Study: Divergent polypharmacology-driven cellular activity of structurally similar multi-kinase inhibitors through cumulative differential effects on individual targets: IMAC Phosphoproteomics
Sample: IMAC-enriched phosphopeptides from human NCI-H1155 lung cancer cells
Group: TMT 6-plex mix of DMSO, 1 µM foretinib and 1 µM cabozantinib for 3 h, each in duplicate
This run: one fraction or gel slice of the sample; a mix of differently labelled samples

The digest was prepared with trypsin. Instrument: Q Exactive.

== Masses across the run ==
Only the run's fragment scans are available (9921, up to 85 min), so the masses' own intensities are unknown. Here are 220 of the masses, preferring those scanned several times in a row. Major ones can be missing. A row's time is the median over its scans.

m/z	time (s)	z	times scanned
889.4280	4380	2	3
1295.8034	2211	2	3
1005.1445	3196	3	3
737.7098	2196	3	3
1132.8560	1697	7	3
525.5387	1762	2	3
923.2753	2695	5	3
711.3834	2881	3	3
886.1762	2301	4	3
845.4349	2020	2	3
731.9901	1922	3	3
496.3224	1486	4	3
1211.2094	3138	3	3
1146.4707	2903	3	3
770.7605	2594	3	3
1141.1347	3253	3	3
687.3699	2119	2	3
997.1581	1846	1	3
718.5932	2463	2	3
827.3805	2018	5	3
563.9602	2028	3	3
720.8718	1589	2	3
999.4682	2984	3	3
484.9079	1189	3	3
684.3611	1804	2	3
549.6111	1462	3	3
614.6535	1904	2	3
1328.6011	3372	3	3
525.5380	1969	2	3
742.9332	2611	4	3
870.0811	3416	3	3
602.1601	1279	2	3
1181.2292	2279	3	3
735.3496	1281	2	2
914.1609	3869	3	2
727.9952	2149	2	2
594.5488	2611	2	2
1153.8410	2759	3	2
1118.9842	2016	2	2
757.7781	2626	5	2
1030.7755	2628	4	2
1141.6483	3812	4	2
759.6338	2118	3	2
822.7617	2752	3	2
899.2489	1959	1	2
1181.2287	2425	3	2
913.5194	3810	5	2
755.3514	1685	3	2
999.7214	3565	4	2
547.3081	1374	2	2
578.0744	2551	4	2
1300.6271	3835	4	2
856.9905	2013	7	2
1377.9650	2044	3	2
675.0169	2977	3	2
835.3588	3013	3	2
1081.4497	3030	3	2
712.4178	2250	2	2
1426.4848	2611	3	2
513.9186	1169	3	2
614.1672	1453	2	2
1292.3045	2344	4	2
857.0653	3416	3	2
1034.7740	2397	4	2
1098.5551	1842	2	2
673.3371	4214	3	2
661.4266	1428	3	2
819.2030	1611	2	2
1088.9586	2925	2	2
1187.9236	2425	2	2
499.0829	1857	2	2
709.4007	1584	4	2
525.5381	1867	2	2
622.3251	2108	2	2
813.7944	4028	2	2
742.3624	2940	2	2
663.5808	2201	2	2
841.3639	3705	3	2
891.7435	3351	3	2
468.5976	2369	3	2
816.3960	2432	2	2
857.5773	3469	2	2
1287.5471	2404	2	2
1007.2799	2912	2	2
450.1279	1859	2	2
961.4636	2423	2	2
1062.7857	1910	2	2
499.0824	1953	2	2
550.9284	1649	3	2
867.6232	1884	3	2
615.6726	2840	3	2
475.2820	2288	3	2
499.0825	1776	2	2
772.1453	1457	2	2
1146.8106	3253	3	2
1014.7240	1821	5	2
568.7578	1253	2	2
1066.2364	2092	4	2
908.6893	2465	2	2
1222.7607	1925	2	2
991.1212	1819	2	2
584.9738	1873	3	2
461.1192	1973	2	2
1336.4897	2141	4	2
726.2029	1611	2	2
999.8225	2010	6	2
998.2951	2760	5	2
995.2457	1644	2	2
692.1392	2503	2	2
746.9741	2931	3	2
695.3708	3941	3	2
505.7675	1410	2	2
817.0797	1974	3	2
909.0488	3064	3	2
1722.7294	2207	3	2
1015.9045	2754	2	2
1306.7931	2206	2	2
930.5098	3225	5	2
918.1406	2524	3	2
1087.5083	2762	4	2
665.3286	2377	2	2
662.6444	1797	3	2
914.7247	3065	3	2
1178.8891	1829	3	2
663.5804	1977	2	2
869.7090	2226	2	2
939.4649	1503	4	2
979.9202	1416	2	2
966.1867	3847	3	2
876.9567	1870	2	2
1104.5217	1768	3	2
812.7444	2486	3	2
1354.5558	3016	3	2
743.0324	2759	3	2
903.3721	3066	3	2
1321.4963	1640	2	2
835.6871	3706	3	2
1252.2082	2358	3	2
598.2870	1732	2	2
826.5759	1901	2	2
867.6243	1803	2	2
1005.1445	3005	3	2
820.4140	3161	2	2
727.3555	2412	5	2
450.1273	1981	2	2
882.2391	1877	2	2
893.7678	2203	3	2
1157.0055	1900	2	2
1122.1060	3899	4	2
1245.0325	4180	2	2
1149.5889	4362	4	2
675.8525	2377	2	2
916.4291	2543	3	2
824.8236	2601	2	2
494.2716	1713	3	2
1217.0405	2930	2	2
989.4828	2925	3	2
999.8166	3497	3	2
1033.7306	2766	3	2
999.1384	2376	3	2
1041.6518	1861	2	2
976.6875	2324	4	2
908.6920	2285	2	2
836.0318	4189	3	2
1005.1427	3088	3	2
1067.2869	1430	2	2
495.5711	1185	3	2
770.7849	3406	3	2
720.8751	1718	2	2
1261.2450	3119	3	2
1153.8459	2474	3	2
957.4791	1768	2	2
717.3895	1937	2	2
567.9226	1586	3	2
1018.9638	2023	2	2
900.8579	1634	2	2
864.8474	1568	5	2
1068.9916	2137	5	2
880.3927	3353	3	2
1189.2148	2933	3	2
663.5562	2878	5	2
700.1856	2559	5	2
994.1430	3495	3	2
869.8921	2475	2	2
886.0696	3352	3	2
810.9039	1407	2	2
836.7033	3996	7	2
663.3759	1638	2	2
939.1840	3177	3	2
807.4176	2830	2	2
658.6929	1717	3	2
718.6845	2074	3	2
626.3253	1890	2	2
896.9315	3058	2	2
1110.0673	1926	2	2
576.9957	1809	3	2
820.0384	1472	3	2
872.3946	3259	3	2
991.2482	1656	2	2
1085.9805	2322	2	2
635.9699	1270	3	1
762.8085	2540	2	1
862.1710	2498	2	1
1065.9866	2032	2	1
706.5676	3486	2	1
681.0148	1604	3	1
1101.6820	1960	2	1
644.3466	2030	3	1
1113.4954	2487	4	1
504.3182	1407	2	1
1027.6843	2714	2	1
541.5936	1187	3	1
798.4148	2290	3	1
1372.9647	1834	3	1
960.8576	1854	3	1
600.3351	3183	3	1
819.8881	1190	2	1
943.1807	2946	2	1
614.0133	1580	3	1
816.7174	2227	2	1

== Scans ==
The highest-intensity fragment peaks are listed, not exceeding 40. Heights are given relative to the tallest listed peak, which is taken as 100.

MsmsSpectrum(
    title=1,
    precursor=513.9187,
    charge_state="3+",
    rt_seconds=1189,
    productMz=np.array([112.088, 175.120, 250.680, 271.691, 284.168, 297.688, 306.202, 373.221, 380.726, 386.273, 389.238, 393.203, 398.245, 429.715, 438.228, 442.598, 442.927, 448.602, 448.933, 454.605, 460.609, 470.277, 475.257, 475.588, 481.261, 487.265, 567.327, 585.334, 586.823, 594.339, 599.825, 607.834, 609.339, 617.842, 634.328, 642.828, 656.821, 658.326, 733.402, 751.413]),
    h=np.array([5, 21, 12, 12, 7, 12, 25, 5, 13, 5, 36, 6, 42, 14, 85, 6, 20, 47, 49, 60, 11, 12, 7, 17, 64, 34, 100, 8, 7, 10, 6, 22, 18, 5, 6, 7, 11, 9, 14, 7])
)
Sequence: (tmt)-RRS(ph)PS(ph)PPPTR, probability 0.99
Fragment ions:
| m/z | ion |
|---|---|
| 112.088 | immonium R-17 |
| 175.120 | y1 |
| 271.691 | b2^2+ |
| 284.168 | y5^2+ |
| 306.202 | b3-98^2+ |
| 373.221 | y3 |
| 386.273 | b1 |
| 438.228 | b5-98^2+ |
| 470.277 | y4 |
| 481.261 | p-98^3+ |
| 567.327 | y5 |
| 634.328 | b9-98^2+ |
| 733.402 | y7-98 |

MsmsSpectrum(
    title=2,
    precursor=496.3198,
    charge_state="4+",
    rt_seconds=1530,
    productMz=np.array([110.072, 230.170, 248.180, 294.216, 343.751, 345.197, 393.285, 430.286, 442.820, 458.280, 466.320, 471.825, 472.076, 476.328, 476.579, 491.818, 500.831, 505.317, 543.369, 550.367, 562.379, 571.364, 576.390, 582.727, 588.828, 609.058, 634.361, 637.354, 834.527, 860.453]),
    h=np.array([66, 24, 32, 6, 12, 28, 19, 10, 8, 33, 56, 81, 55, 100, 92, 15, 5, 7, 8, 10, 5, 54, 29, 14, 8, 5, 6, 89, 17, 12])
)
Sequence: (tmt)-K(tmt)VVVS(ph)PTK(tmt)K(tmt), probability 0.98
Fragment ions:
| m/z | ion |
|---|---|
| 230.170 | tag ion |
| 294.216 | b1^2+ |
| 343.751 | b2^2+ |
| 393.285 | b3^2+ |
| 442.820 | b4^2+ |
| 466.320 | y4^2+ |
| 471.825 | p-98^4+ |
| 472.076 | p-98^4+ 13C |
| 491.818 | p-18^4+ |
| 500.831 | y5-98^2+ |
| 550.367 | y6-98^2+ |

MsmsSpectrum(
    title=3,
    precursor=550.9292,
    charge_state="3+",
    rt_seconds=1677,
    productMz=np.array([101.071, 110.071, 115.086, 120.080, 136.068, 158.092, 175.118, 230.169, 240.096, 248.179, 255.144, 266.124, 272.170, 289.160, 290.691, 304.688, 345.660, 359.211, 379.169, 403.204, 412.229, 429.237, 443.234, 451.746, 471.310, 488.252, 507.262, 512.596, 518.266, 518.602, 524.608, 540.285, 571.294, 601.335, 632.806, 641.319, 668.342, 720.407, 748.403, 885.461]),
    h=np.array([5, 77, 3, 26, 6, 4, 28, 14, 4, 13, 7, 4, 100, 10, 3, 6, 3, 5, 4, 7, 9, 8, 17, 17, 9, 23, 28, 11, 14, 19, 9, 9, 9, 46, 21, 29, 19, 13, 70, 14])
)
Sequence: (tmt)-EELFHQQGT(ph)PR, probability 0.99
Fragment ions:
| m/z | ion |
|---|---|
| 101.071 | immonium Q |
| 110.071 | immonium H |
| 120.080 | immonium F |
| 158.092 | y1-17 |
| 175.118 | y1 |
| 230.169 | tag ion |
| 255.144 | y2-17 |
| 266.124 | int(HQ) |
| 272.170 | y2 |
| 359.211 | b1 |
| 403.204 | y7-98^2+ |
| 412.229 | y4-98 |
| 443.234 | b5^2+ |
| 488.252 | b2 |
| 507.262 | b6^2+ |
| 518.266 | p-98^3+ |
| 518.602 | p-98^3+ 13C |
| 540.285 | y5-98 |
| 571.294 | b7^2+ |
| 601.335 | b3 |
| 641.319 | b9-98^2+ |
| 668.342 | y6-98 |
| 720.407 | a4 |
| 748.403 | b4 |
| 885.461 | b5 |

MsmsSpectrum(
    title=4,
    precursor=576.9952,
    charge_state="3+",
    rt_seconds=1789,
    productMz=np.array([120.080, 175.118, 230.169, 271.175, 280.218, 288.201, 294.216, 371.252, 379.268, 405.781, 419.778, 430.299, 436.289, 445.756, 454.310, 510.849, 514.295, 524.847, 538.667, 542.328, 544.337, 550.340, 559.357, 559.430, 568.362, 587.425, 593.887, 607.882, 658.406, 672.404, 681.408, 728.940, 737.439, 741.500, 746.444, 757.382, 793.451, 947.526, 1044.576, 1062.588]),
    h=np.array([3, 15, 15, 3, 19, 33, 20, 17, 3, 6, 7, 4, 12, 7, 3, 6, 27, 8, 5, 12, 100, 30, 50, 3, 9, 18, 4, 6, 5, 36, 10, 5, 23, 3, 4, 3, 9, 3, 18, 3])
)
Sequence: (tmt)-K(tmt)PGPPLS(ph)PEIR, probability 0.99
Fragment ions:
| m/z | ion |
|---|---|
| 175.118 | y1 |
| 230.169 | tag ion |
| 271.175 | y2-17 |
| 288.201 | y2 |
| 294.216 | b1^2+ |
| 371.252 | b3^2+ |
| 419.778 | b4^2+ |
| 445.756 | y8-98^2+ |
| 514.295 | y4 |
| 524.847 | b6^2+ |
| 544.337 | p-98^3+ |
| 559.357 | b7-98^2+ |
| 559.430 | a1 |
| 587.425 | b1 |
| 607.882 | b8-98^2+ |
| 672.404 | b9-98^2+ |
| 728.940 | b10-98^2+ |
| 741.500 | b3 |
| 793.451 | y7-98 |
| 947.526 | y9-98 |
| 1044.576 | y10-98 |

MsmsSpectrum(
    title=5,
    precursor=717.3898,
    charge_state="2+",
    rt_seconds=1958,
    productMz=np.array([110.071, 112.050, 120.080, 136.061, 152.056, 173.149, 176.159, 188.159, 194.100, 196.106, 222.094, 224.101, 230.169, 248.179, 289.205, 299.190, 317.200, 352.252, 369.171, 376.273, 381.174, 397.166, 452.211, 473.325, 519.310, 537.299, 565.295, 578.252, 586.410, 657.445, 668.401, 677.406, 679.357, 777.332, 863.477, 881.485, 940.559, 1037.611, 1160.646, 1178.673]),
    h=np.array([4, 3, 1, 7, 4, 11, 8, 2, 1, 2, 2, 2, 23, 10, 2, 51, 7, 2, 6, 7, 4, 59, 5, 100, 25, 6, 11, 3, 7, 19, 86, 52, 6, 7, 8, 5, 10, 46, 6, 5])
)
Sequence: (tmt)-S(ph)PPADAIPK(tmt), probability 0.99
Fragment ions:
| m/z | ion |
|---|---|
| 230.169 | tag ion |
| 369.171 | a1 |
| 376.273 | y1 |
| 381.174 | int(PPAD) |
| 397.166 | b1 |
| 452.211 | int(PPADA) |
| 473.325 | y2 |
| 519.310 | y8^2+ |
| 565.295 | int(PPADAI) |
| 586.410 | y3 |
| 657.445 | y4 |
| 668.401 | p-98^2+ |
| 679.357 | b5-98 |
| 777.332 | b5 |
| 863.477 | b7-98 |
| 940.559 | y7 |
| 1037.611 | y8 |

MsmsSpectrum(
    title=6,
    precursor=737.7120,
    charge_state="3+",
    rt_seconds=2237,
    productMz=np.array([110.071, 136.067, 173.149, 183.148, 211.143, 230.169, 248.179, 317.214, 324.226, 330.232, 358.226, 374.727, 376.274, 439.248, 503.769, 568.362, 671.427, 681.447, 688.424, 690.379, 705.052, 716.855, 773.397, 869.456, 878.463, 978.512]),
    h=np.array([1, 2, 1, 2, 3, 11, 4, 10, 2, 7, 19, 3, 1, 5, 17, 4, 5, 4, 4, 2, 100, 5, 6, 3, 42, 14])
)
Sequence: (tmt)-QPLLLS(ph)EDEEDTK(tmt)R, probability 0.99
Fragment ions:
| m/z | ion |
|---|---|
| 183.148 | int(PL-28) |
| 211.143 | int(PL) |
| 230.169 | tag ion |
| 317.214 | y3^2+ |
| 324.226 | int(PLL) |
| 330.232 | a1 |
| 358.226 | b1 |
| 374.727 | y4^2+ |
| 439.248 | y5^2+ |
| 503.769 | y6^2+ |
| 568.362 | b3 |
| 681.447 | b4 |
| 705.052 | p-98^3+ |
| 716.855 | y10-98^2+ |
| 773.397 | y11-98^2+ |
| 878.463 | y13-98^2+ |

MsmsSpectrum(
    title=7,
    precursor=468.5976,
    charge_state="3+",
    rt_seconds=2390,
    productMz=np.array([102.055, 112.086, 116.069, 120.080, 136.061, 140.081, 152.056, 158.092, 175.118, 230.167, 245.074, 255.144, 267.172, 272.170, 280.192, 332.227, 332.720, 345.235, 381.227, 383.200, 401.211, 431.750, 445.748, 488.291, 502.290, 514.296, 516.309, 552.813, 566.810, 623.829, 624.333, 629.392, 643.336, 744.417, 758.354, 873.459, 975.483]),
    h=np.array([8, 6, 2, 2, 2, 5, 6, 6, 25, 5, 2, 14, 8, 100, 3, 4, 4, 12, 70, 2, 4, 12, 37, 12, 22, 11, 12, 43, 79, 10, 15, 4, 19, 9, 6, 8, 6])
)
Sequence: (tmt)-FRIDELEPR, probability 0.99
Fragment ions:
| m/z | ion |
|---|---|
| 102.055 | immonium E |
| 112.086 | immonium R-17 |
| 120.080 | immonium F |
| 158.092 | y1-17 |
| 175.118 | y1 |
| 230.167 | tag ion |
| 245.074 | int(DE) |
| 255.144 | y2-17 |
| 267.172 | b2^2+ |
| 272.170 | y2 |
| 381.227 | b4^2+ |
| 383.200 | y3-18 |
| 401.211 | y3 |
| 445.748 | b5^2+ |
| 502.290 | b6^2+ |
| 514.296 | y4 |
| 516.309 | b2-17 |
| 566.810 | b7^2+ |
| 629.392 | b3-17 |
| 643.336 | y5 |
| 744.417 | b4-17 |
| 873.459 | b5-17 |

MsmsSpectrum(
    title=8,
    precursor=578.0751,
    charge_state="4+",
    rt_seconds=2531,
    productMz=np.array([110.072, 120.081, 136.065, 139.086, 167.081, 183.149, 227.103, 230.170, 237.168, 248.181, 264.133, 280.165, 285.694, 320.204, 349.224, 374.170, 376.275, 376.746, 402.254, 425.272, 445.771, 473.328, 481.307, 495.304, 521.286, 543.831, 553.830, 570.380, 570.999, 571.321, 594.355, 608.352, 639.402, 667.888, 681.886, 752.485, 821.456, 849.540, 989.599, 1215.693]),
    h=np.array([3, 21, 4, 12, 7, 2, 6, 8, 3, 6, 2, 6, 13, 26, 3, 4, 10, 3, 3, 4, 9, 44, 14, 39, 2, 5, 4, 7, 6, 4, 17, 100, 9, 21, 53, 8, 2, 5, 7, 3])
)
Sequence: (tmt)-SK(tmt)ESVPEFPLS(ph)PPK(tmt), probability 0.99
Fragment ions:
| m/z | ion |
|---|---|
| 120.081 | immonium F |
| 227.103 | int(PE) |
| 230.170 | tag ion |
| 237.168 | y2^2+ |
| 285.694 | y3^2+ |
| 320.204 | y4-98^2+ |
| 374.170 | int(PEF) |
| 376.275 | y1 |
| 376.746 | y5-98^2+ |
| 402.254 | b3^2+ |
| 425.272 | y6-98^2+ |
| 445.771 | b4^2+ |
| 473.328 | y2 |
| 495.304 | b5^2+ |
| 543.831 | b6^2+ |
| 570.380 | y3 |
| 608.352 | b7^2+ |
| 639.402 | y4-98 |
| 681.886 | b8^2+ |
| 752.485 | y5-98 |
| 849.540 | y6-98 |
| 989.599 | b5 |
| 1215.693 | b7 |

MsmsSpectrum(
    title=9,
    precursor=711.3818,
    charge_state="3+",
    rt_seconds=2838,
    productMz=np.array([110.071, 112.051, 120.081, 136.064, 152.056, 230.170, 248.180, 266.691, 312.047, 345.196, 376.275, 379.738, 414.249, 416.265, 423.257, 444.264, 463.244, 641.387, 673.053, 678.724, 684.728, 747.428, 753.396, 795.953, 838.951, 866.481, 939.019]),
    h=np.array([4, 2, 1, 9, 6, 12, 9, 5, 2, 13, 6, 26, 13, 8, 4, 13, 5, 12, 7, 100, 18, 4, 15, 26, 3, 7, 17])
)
Sequence: (tmt)-DVPPDILLDS(ph)PERK(tmt), probability 0.99
Fragment ions:
| m/z | ion |
|---|---|
| 230.170 | tag ion |
| 266.691 | y2^2+ |
| 345.196 | b1 |
| 376.275 | y1 |
| 379.738 | y4^2+ |
| 414.249 | y5-98^2+ |
| 416.265 | a2 |
| 444.264 | b2 |
| 641.387 | y9-98^2+ |
| 678.724 | p-98^3+ |
| 747.428 | y11-98^2+ |
| 753.396 | b5 |
| 795.953 | y12-98^2+ |
| 866.481 | b6 |

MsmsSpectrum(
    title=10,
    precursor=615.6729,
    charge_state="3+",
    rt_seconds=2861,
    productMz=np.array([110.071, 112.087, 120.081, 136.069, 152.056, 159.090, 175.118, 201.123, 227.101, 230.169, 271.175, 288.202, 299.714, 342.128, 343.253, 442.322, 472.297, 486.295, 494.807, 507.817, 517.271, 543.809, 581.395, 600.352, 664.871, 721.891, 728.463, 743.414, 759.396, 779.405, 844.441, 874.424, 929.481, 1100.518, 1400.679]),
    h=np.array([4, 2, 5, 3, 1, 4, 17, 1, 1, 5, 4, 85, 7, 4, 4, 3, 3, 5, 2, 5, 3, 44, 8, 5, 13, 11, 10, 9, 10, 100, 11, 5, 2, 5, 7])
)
Sequence: (tmt)-LVRFPEDLENDIR, probability 0.99
Fragment ions:
| m/z | ion |
|---|---|
| 112.087 | immonium R-17 |
| 120.081 | immonium F |
| 175.118 | y1 |
| 227.101 | int(PE) |
| 230.169 | tag ion |
| 271.175 | y2-17 |
| 288.202 | y2 |
| 299.714 | b3^2+ |
| 342.128 | int(PED) |
| 343.253 | b1 |
| 442.322 | b2 |
| 486.295 | b6^2+ |
| 517.271 | y4 |
| 543.809 | b7^2+ |
| 581.395 | b3-17 |
| 600.352 | b8^2+ |
| 664.871 | b9^2+ |
| 721.891 | b10^2+ |
| 728.463 | b4-17 |
| 759.396 | y6 |
| 779.405 | b11^2+ |
| 874.424 | y7 |
| 1100.518 | y9 |

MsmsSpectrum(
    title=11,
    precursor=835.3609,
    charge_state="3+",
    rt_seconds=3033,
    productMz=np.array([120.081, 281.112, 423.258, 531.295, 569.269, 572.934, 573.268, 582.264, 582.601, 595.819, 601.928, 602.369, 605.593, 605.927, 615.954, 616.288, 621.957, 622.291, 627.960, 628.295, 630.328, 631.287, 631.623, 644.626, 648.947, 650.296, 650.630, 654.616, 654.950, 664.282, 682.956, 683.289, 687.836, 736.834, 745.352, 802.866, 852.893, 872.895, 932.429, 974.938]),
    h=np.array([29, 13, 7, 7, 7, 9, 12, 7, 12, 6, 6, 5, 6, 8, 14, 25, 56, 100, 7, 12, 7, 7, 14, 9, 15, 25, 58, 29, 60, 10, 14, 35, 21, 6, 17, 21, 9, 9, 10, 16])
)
Sequence: (tmt)-K(tmt)EESEES(ph)DDDM(ox)GFGLFD, probability 0.98
Fragment ions:
| m/z | ion |
|---|---|
| 120.081 | immonium F |
| 281.112 | y2 |
| 423.258 | b3^2+ |
| 531.295 | b5^2+ |
| 595.819 | b6^2+ |
| 630.328 | b7-98^2+ |
| 687.836 | b8-98^2+ |
| 736.834 | b8^2+ |
| 745.352 | b9-98^2+ |
| 802.866 | b10-98^2+ |

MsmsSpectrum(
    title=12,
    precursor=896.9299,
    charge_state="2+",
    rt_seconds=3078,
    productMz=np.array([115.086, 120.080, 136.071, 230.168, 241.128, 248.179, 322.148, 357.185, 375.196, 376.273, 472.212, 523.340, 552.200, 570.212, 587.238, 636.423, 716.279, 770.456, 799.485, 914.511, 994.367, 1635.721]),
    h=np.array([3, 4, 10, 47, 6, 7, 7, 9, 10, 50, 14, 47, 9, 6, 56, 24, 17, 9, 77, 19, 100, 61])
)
Sequence: (ac)-GTRDDEYDYLFK(tmt), probability 0.99
Fragment ions:
| m/z | ion |
|---|---|
| 120.080 | immonium F |
| 230.168 | tag ion |
| 357.185 | b3 |
| 376.273 | y1 |
| 472.212 | b4 |
| 523.340 | y2 |
| 570.212 | b5-17 |
| 587.238 | b5 |
| 636.423 | y3 |
| 716.279 | b6 |
| 799.485 | y4 |
| 914.511 | y5 |
| 994.367 | b8 |

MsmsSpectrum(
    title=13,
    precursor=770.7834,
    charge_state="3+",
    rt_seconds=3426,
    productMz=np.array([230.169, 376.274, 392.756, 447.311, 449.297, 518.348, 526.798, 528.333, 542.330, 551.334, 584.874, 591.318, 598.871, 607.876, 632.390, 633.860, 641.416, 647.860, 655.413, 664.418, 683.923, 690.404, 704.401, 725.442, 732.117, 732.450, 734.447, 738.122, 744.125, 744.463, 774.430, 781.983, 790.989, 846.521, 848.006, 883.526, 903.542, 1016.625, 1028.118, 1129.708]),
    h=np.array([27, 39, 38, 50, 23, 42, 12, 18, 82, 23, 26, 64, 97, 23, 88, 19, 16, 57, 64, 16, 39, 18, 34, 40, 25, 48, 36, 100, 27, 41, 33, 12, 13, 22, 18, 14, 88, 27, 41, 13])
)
Sequence: (tmt)-K(tmt)QS(ph)LGELIGTLNAAK(tmt), probability 0.99
Fragment ions:
| m/z | ion |
|---|---|
| 230.169 | tag ion |
| 376.274 | y1 |
| 392.756 | b3-98^2+ |
| 447.311 | y2 |
| 449.297 | b4-98^2+ |
| 518.348 | y3 |
| 526.798 | b5^2+ |
| 542.330 | b6-98^2+ |
| 591.318 | b6^2+ |
| 598.871 | b7-98^2+ |
| 632.390 | y4 |
| 647.860 | b7^2+ |
| 655.413 | b8-98^2+ |
| 683.923 | b9-98^2+ |
| 704.401 | b8^2+ |
| 734.447 | b10-98^2+ |
| 738.122 | p-98^3+ |
| 774.430 | b10-18^2+ |
| 790.989 | b11-98^2+ |
| 846.521 | y6 |
| 848.006 | b12-98^2+ |
| 883.526 | b13-98^2+ |
| 903.542 | y7 |
| 1016.625 | y8 |
| 1129.708 | y9 |

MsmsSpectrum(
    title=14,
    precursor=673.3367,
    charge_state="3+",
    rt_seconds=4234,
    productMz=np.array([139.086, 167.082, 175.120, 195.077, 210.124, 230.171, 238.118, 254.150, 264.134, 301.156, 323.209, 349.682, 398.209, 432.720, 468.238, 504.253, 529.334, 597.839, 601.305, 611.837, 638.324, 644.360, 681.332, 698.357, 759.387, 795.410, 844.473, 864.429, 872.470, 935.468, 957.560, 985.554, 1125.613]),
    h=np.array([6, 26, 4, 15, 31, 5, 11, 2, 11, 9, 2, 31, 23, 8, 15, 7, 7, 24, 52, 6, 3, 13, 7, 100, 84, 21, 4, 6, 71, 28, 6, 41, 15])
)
Sequence: (tmt)-WLDDLLAS(ph)PPPSGGGAR, probability 0.99
Fragment ions:
| m/z | ion |
|---|---|
| 175.120 | y1 |
| 230.171 | tag ion |
| 301.156 | y7^2+ |
| 349.682 | y8^2+ |
| 398.209 | y9^2+ |
| 432.720 | y10-98^2+ |
| 468.238 | y11-98^2+ |
| 504.253 | y6 |
| 529.334 | b2 |
| 601.305 | y7 |
| 644.360 | b3 |
| 681.332 | y8-17 |
| 698.357 | y8 |
| 759.387 | b4 |
| 795.410 | y9 |
| 844.473 | a5 |
| 864.429 | y10-98 |
| 872.470 | b5 |
| 935.468 | y11-98 |
| 957.560 | a6 |
| 985.554 | b6 |
| 1125.613 | b8-98 |

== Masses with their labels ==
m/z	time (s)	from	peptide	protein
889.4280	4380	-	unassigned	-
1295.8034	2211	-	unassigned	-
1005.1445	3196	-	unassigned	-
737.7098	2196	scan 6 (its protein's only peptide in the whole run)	(tmt)-QPLLLS(ph)EDEEDTK(tmt)R	EIF3CL (or a close relative) (rests on one peptide)
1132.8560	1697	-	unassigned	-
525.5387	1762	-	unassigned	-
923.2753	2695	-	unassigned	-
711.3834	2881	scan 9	(tmt)-DVPPDILLDS(ph)PERK(tmt)	NIPBL
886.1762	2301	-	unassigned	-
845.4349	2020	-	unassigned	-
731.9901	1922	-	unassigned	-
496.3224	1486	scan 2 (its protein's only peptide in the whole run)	(tmt)-K(tmt)VVVS(ph)PTK(tmt)K(tmt)	NCL (rests on one peptide)
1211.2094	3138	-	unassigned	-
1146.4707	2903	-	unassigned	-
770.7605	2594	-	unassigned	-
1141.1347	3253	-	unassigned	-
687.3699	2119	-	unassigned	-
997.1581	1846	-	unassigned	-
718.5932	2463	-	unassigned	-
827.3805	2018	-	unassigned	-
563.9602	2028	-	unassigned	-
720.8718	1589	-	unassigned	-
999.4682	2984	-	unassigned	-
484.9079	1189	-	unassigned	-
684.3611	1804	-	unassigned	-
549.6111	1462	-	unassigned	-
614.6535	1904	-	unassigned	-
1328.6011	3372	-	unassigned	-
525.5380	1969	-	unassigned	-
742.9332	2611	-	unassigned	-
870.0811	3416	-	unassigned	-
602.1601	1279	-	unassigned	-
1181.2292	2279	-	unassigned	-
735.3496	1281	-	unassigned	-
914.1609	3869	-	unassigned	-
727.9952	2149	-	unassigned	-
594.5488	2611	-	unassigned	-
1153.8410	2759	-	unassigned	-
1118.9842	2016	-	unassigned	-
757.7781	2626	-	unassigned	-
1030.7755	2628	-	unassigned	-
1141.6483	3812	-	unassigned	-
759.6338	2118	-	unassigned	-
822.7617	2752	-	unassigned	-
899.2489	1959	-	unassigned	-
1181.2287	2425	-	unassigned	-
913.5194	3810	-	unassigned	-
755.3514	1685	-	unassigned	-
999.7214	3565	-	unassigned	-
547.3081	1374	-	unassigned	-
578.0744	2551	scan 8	(tmt)-SK(tmt)ESVPEFPLS(ph)PPK(tmt)	STMN1
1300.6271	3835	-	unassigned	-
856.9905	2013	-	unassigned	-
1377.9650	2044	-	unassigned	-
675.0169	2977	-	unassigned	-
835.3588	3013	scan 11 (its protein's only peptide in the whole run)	(tmt)-K(tmt)EESEES(ph)DDDM(ox)GFGLFD	RPLP2 (or a close relative) (rests on one peptide)
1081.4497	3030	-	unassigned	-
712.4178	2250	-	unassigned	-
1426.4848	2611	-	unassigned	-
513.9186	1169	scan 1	(tmt)-RRS(ph)PS(ph)PPPTR	SRRM1
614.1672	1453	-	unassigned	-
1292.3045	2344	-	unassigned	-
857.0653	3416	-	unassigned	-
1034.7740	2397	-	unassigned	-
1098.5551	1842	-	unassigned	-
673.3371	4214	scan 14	(tmt)-WLDDLLAS(ph)PPPSGGGAR	TNKS1BP1
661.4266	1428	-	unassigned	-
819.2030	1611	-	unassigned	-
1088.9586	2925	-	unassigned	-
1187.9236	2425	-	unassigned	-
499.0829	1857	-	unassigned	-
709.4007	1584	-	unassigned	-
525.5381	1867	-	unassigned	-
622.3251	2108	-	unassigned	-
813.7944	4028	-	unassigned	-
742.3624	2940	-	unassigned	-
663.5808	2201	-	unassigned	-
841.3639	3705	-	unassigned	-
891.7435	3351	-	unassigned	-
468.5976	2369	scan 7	(tmt)-FRIDELEPR	GANAB
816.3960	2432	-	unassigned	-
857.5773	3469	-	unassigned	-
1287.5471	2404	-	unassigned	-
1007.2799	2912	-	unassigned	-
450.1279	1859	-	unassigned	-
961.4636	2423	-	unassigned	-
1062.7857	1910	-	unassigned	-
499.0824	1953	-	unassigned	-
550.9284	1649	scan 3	(tmt)-EELFHQQGT(ph)PR	LMNB1
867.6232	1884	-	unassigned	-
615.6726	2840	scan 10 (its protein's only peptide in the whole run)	(tmt)-LVRFPEDLENDIR	HAT1 (rests on one peptide)
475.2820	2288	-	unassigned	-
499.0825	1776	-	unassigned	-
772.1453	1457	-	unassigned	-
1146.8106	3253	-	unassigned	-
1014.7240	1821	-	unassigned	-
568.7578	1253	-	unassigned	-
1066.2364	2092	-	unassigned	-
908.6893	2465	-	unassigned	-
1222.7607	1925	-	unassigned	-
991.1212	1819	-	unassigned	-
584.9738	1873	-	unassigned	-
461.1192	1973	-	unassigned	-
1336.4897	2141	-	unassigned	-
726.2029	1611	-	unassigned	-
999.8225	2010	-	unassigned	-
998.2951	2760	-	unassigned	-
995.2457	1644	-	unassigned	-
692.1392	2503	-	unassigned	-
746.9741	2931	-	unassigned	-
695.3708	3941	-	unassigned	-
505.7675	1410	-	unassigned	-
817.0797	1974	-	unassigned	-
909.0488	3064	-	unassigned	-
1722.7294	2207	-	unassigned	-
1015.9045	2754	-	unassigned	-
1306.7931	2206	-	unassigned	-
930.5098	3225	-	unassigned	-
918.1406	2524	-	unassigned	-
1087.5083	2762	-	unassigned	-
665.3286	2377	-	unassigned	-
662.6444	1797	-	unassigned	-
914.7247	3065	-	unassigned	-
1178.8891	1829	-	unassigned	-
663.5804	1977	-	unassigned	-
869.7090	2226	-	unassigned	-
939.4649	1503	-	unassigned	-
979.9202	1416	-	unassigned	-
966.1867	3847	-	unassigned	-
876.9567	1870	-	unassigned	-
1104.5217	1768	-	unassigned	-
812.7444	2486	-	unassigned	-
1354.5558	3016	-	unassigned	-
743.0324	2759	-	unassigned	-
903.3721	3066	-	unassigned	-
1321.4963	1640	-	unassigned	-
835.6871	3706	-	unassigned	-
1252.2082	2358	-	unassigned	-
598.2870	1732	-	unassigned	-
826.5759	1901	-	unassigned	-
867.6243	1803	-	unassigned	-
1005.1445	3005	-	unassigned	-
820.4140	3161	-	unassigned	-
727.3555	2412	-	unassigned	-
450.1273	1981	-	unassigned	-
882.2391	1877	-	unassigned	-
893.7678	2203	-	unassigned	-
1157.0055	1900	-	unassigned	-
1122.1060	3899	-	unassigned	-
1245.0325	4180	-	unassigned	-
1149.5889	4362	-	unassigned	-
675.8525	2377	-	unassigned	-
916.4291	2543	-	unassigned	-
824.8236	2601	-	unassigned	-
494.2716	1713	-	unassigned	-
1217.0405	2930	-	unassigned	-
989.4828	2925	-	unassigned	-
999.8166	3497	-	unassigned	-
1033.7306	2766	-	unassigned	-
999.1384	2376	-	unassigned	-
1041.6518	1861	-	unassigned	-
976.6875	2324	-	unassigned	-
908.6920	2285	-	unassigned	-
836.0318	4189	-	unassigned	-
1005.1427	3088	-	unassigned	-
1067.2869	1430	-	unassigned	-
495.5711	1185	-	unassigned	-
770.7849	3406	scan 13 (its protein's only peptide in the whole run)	(tmt)-K(tmt)QS(ph)LGELIGTLNAAK(tmt)	TPI1 (rests on one peptide)
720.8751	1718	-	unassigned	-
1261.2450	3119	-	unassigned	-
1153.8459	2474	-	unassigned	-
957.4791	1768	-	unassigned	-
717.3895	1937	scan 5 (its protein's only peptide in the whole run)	(tmt)-S(ph)PPADAIPK(tmt)	RCC1 (rests on one peptide)
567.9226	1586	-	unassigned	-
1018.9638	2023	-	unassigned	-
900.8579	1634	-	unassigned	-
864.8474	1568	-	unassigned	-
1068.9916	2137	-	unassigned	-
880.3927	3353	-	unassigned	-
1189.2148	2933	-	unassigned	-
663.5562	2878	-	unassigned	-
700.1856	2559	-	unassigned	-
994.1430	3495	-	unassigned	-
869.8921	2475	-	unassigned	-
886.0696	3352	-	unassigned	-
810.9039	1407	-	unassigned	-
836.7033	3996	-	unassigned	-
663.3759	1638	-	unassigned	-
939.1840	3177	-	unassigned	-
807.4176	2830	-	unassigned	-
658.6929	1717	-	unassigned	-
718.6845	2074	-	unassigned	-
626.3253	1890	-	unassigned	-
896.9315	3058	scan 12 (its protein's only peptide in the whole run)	(ac)-GTRDDEYDYLFK(tmt)	RAB11B (or a close relative) (rests on one peptide)
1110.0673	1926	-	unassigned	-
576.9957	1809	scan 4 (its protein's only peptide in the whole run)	(tmt)-K(tmt)PGPPLS(ph)PEIR	CHAMP1 (rests on one peptide)
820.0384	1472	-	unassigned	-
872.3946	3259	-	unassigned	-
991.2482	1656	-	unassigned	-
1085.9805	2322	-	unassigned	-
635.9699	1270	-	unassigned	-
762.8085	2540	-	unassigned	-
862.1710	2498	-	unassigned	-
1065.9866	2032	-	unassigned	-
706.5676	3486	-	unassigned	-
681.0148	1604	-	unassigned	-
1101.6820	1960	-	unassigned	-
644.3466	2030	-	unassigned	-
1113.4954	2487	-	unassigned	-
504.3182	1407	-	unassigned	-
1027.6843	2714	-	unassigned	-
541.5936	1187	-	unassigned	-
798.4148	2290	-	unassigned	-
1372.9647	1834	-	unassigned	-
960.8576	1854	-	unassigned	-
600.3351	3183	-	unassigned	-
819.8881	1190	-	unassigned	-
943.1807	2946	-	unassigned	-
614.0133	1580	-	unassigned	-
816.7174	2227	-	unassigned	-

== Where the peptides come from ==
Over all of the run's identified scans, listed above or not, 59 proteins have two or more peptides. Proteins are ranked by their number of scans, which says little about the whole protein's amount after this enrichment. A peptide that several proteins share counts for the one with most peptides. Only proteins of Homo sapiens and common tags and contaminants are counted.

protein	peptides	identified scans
Serine/arginine repetitive matrix protein 1 (SRRM1, Q8IYB3)	9	15
Serine/arginine repetitive matrix protein 2 (SRRM2, Q9UQ35)	8	8
Stathmin (STMN1, P16949)	3	8
Nipped-B-like protein (NIPBL, Q6KC79)	2	7
Bcl-2-associated transcription factor 1 (BCLAF1, Q9NYF8)	3	6
Spectrin beta chain, non-erythrocytic 1 (SPTBN1, Q01082)	4	5
Lamin-B1 (LMNB1, P20700)	3	5
Cytoplasmic dynein 1 heavy chain 1 (DYNC1H1, Q14204)	4	4
WASH complex subunit 2A (WASHC2A, Q641Q2)	4	4
Nuclear ubiquitous casein and cyclin-dependent kinase substrate 1 (NUCKS1, Q9H1E3)	3	4
182 kDa tankyrase-1-binding protein (TNKS1BP1, Q9C0C2)	2	4
Nucleolar and coiled-body phosphoprotein 1 (NOLC1, Q14978)	2	4
ADP/ATP translocase 2 (SLC25A5, P05141)	3	3
Protein Wiz (WIZ, O95785)	3	3
Heat shock cognate 71 kDa protein (HSPA8, P11142)	3	3
La-related protein 1 (LARP1, Q6PKG0)	3	3
Tubulin alpha-1A chain (TUBA1A, Q71U36) (or a close relative)	3	3
L-lactate dehydrogenase A chain (LDHA, P00338)	3	3
Neutral alpha-glucosidase AB (GANAB, Q14697)	2	3
14-3-3 protein epsilon (YWHAE, P62258)	2	3
Telomere-associated protein RIF1 (RIF1, Q5UIP0)	2	3
Rho guanine nucleotide exchange factor 11 (ARHGEF11, O15085)	2	3
Treacle protein (TCOF1, Q13428)	2	3
AF4/FMR2 family member 4 (AFF4, Q9UHB7)	2	3
Small ribosomal subunit protein eS1 (RPS3A, P61247)	2	3
Spectrin alpha chain, non-erythrocytic 1 (SPTAN1, Q13813)	2	3
Actin, cytoplasmic 2 (ACTG1, P63261)	2	2
Microtubule-associated protein tau (MAPT, P10636)	2	2
T-complex protein 1 subunit gamma (CCT3, P49368)	2	2
Dihydropyrimidinase-related protein 2 (DPYSL2, Q16555)	2	2
Myristoylated alanine-rich C-kinase substrate (MARCKS, P29966)	2	2
Neurofibromin (NF1, P21359)	2	2
Peptidyl-prolyl cis-trans isomerase G (PPIG, Q13427)	2	2
Striatin (STRN, O43815)	2	2
Histone H1.4 (H1-4, P10412)	2	2
Proliferating cell nuclear antigen (PCNA, P12004)	2	2
Small ribosomal subunit protein eS6 (RPS6, P62753)	2	2
Eukaryotic translation initiation factor 4B (EIF4B, P23588)	2	2
Nuclear receptor corepressor 2 (NCOR2, Q9Y618)	2	2
60 kDa heat shock protein, mitochondrial (HSPD1, P10809)	2	2
Heterogeneous nuclear ribonucleoprotein M (HNRNPM, P52272)	2	2
Myosin-10 (MYH10, P35580)	2	2
Peroxiredoxin-1 (PRDX1, Q06830)	2	2
Structure-specific endonuclease subunit SLX4 (SLX4, Q8IY92)	2	2
BUD13 homolog (BUD13, Q9BRD0)	2	2
Hepatoma-derived growth factor (HDGF, P51858)	2	2
Sister chromatid cohesion protein PDS5 homolog A (PDS5A, Q29RF7)	2	2
Splicing factor 3B subunit 1 (SF3B1, O75533)	2	2
Anamorsin (CIAPIN1, Q6FI81)	2	2
Dynactin subunit 2 (DCTN2, Q13561)	2	2
Alpha-enolase (ENO1, P06733)	2	2
Cullin-associated NEDD8-dissociated protein 1 (CAND1, Q86VP6)	2	2
Microtubule-associated protein 4 (MAP4, P27816)	2	2
Nucleophosmin (NPM1, P06748)	2	2
Adenylyl cyclase-associated protein 1 (CAP1, Q01518)	2	2
STE20-like serine/threonine-protein kinase (SLK, Q9H2G2)	2	2
Serine/arginine-rich splicing factor 9 (SRSF9, Q13242)	2	2
Isoform 3 of Kinesin-like protein KIF1B (KIF1B, O60333-3)	2	2
Isoform 2 of Ribonucleoprotein PTB-binding 1 (RAVER1, Q8IY67-2)	2	2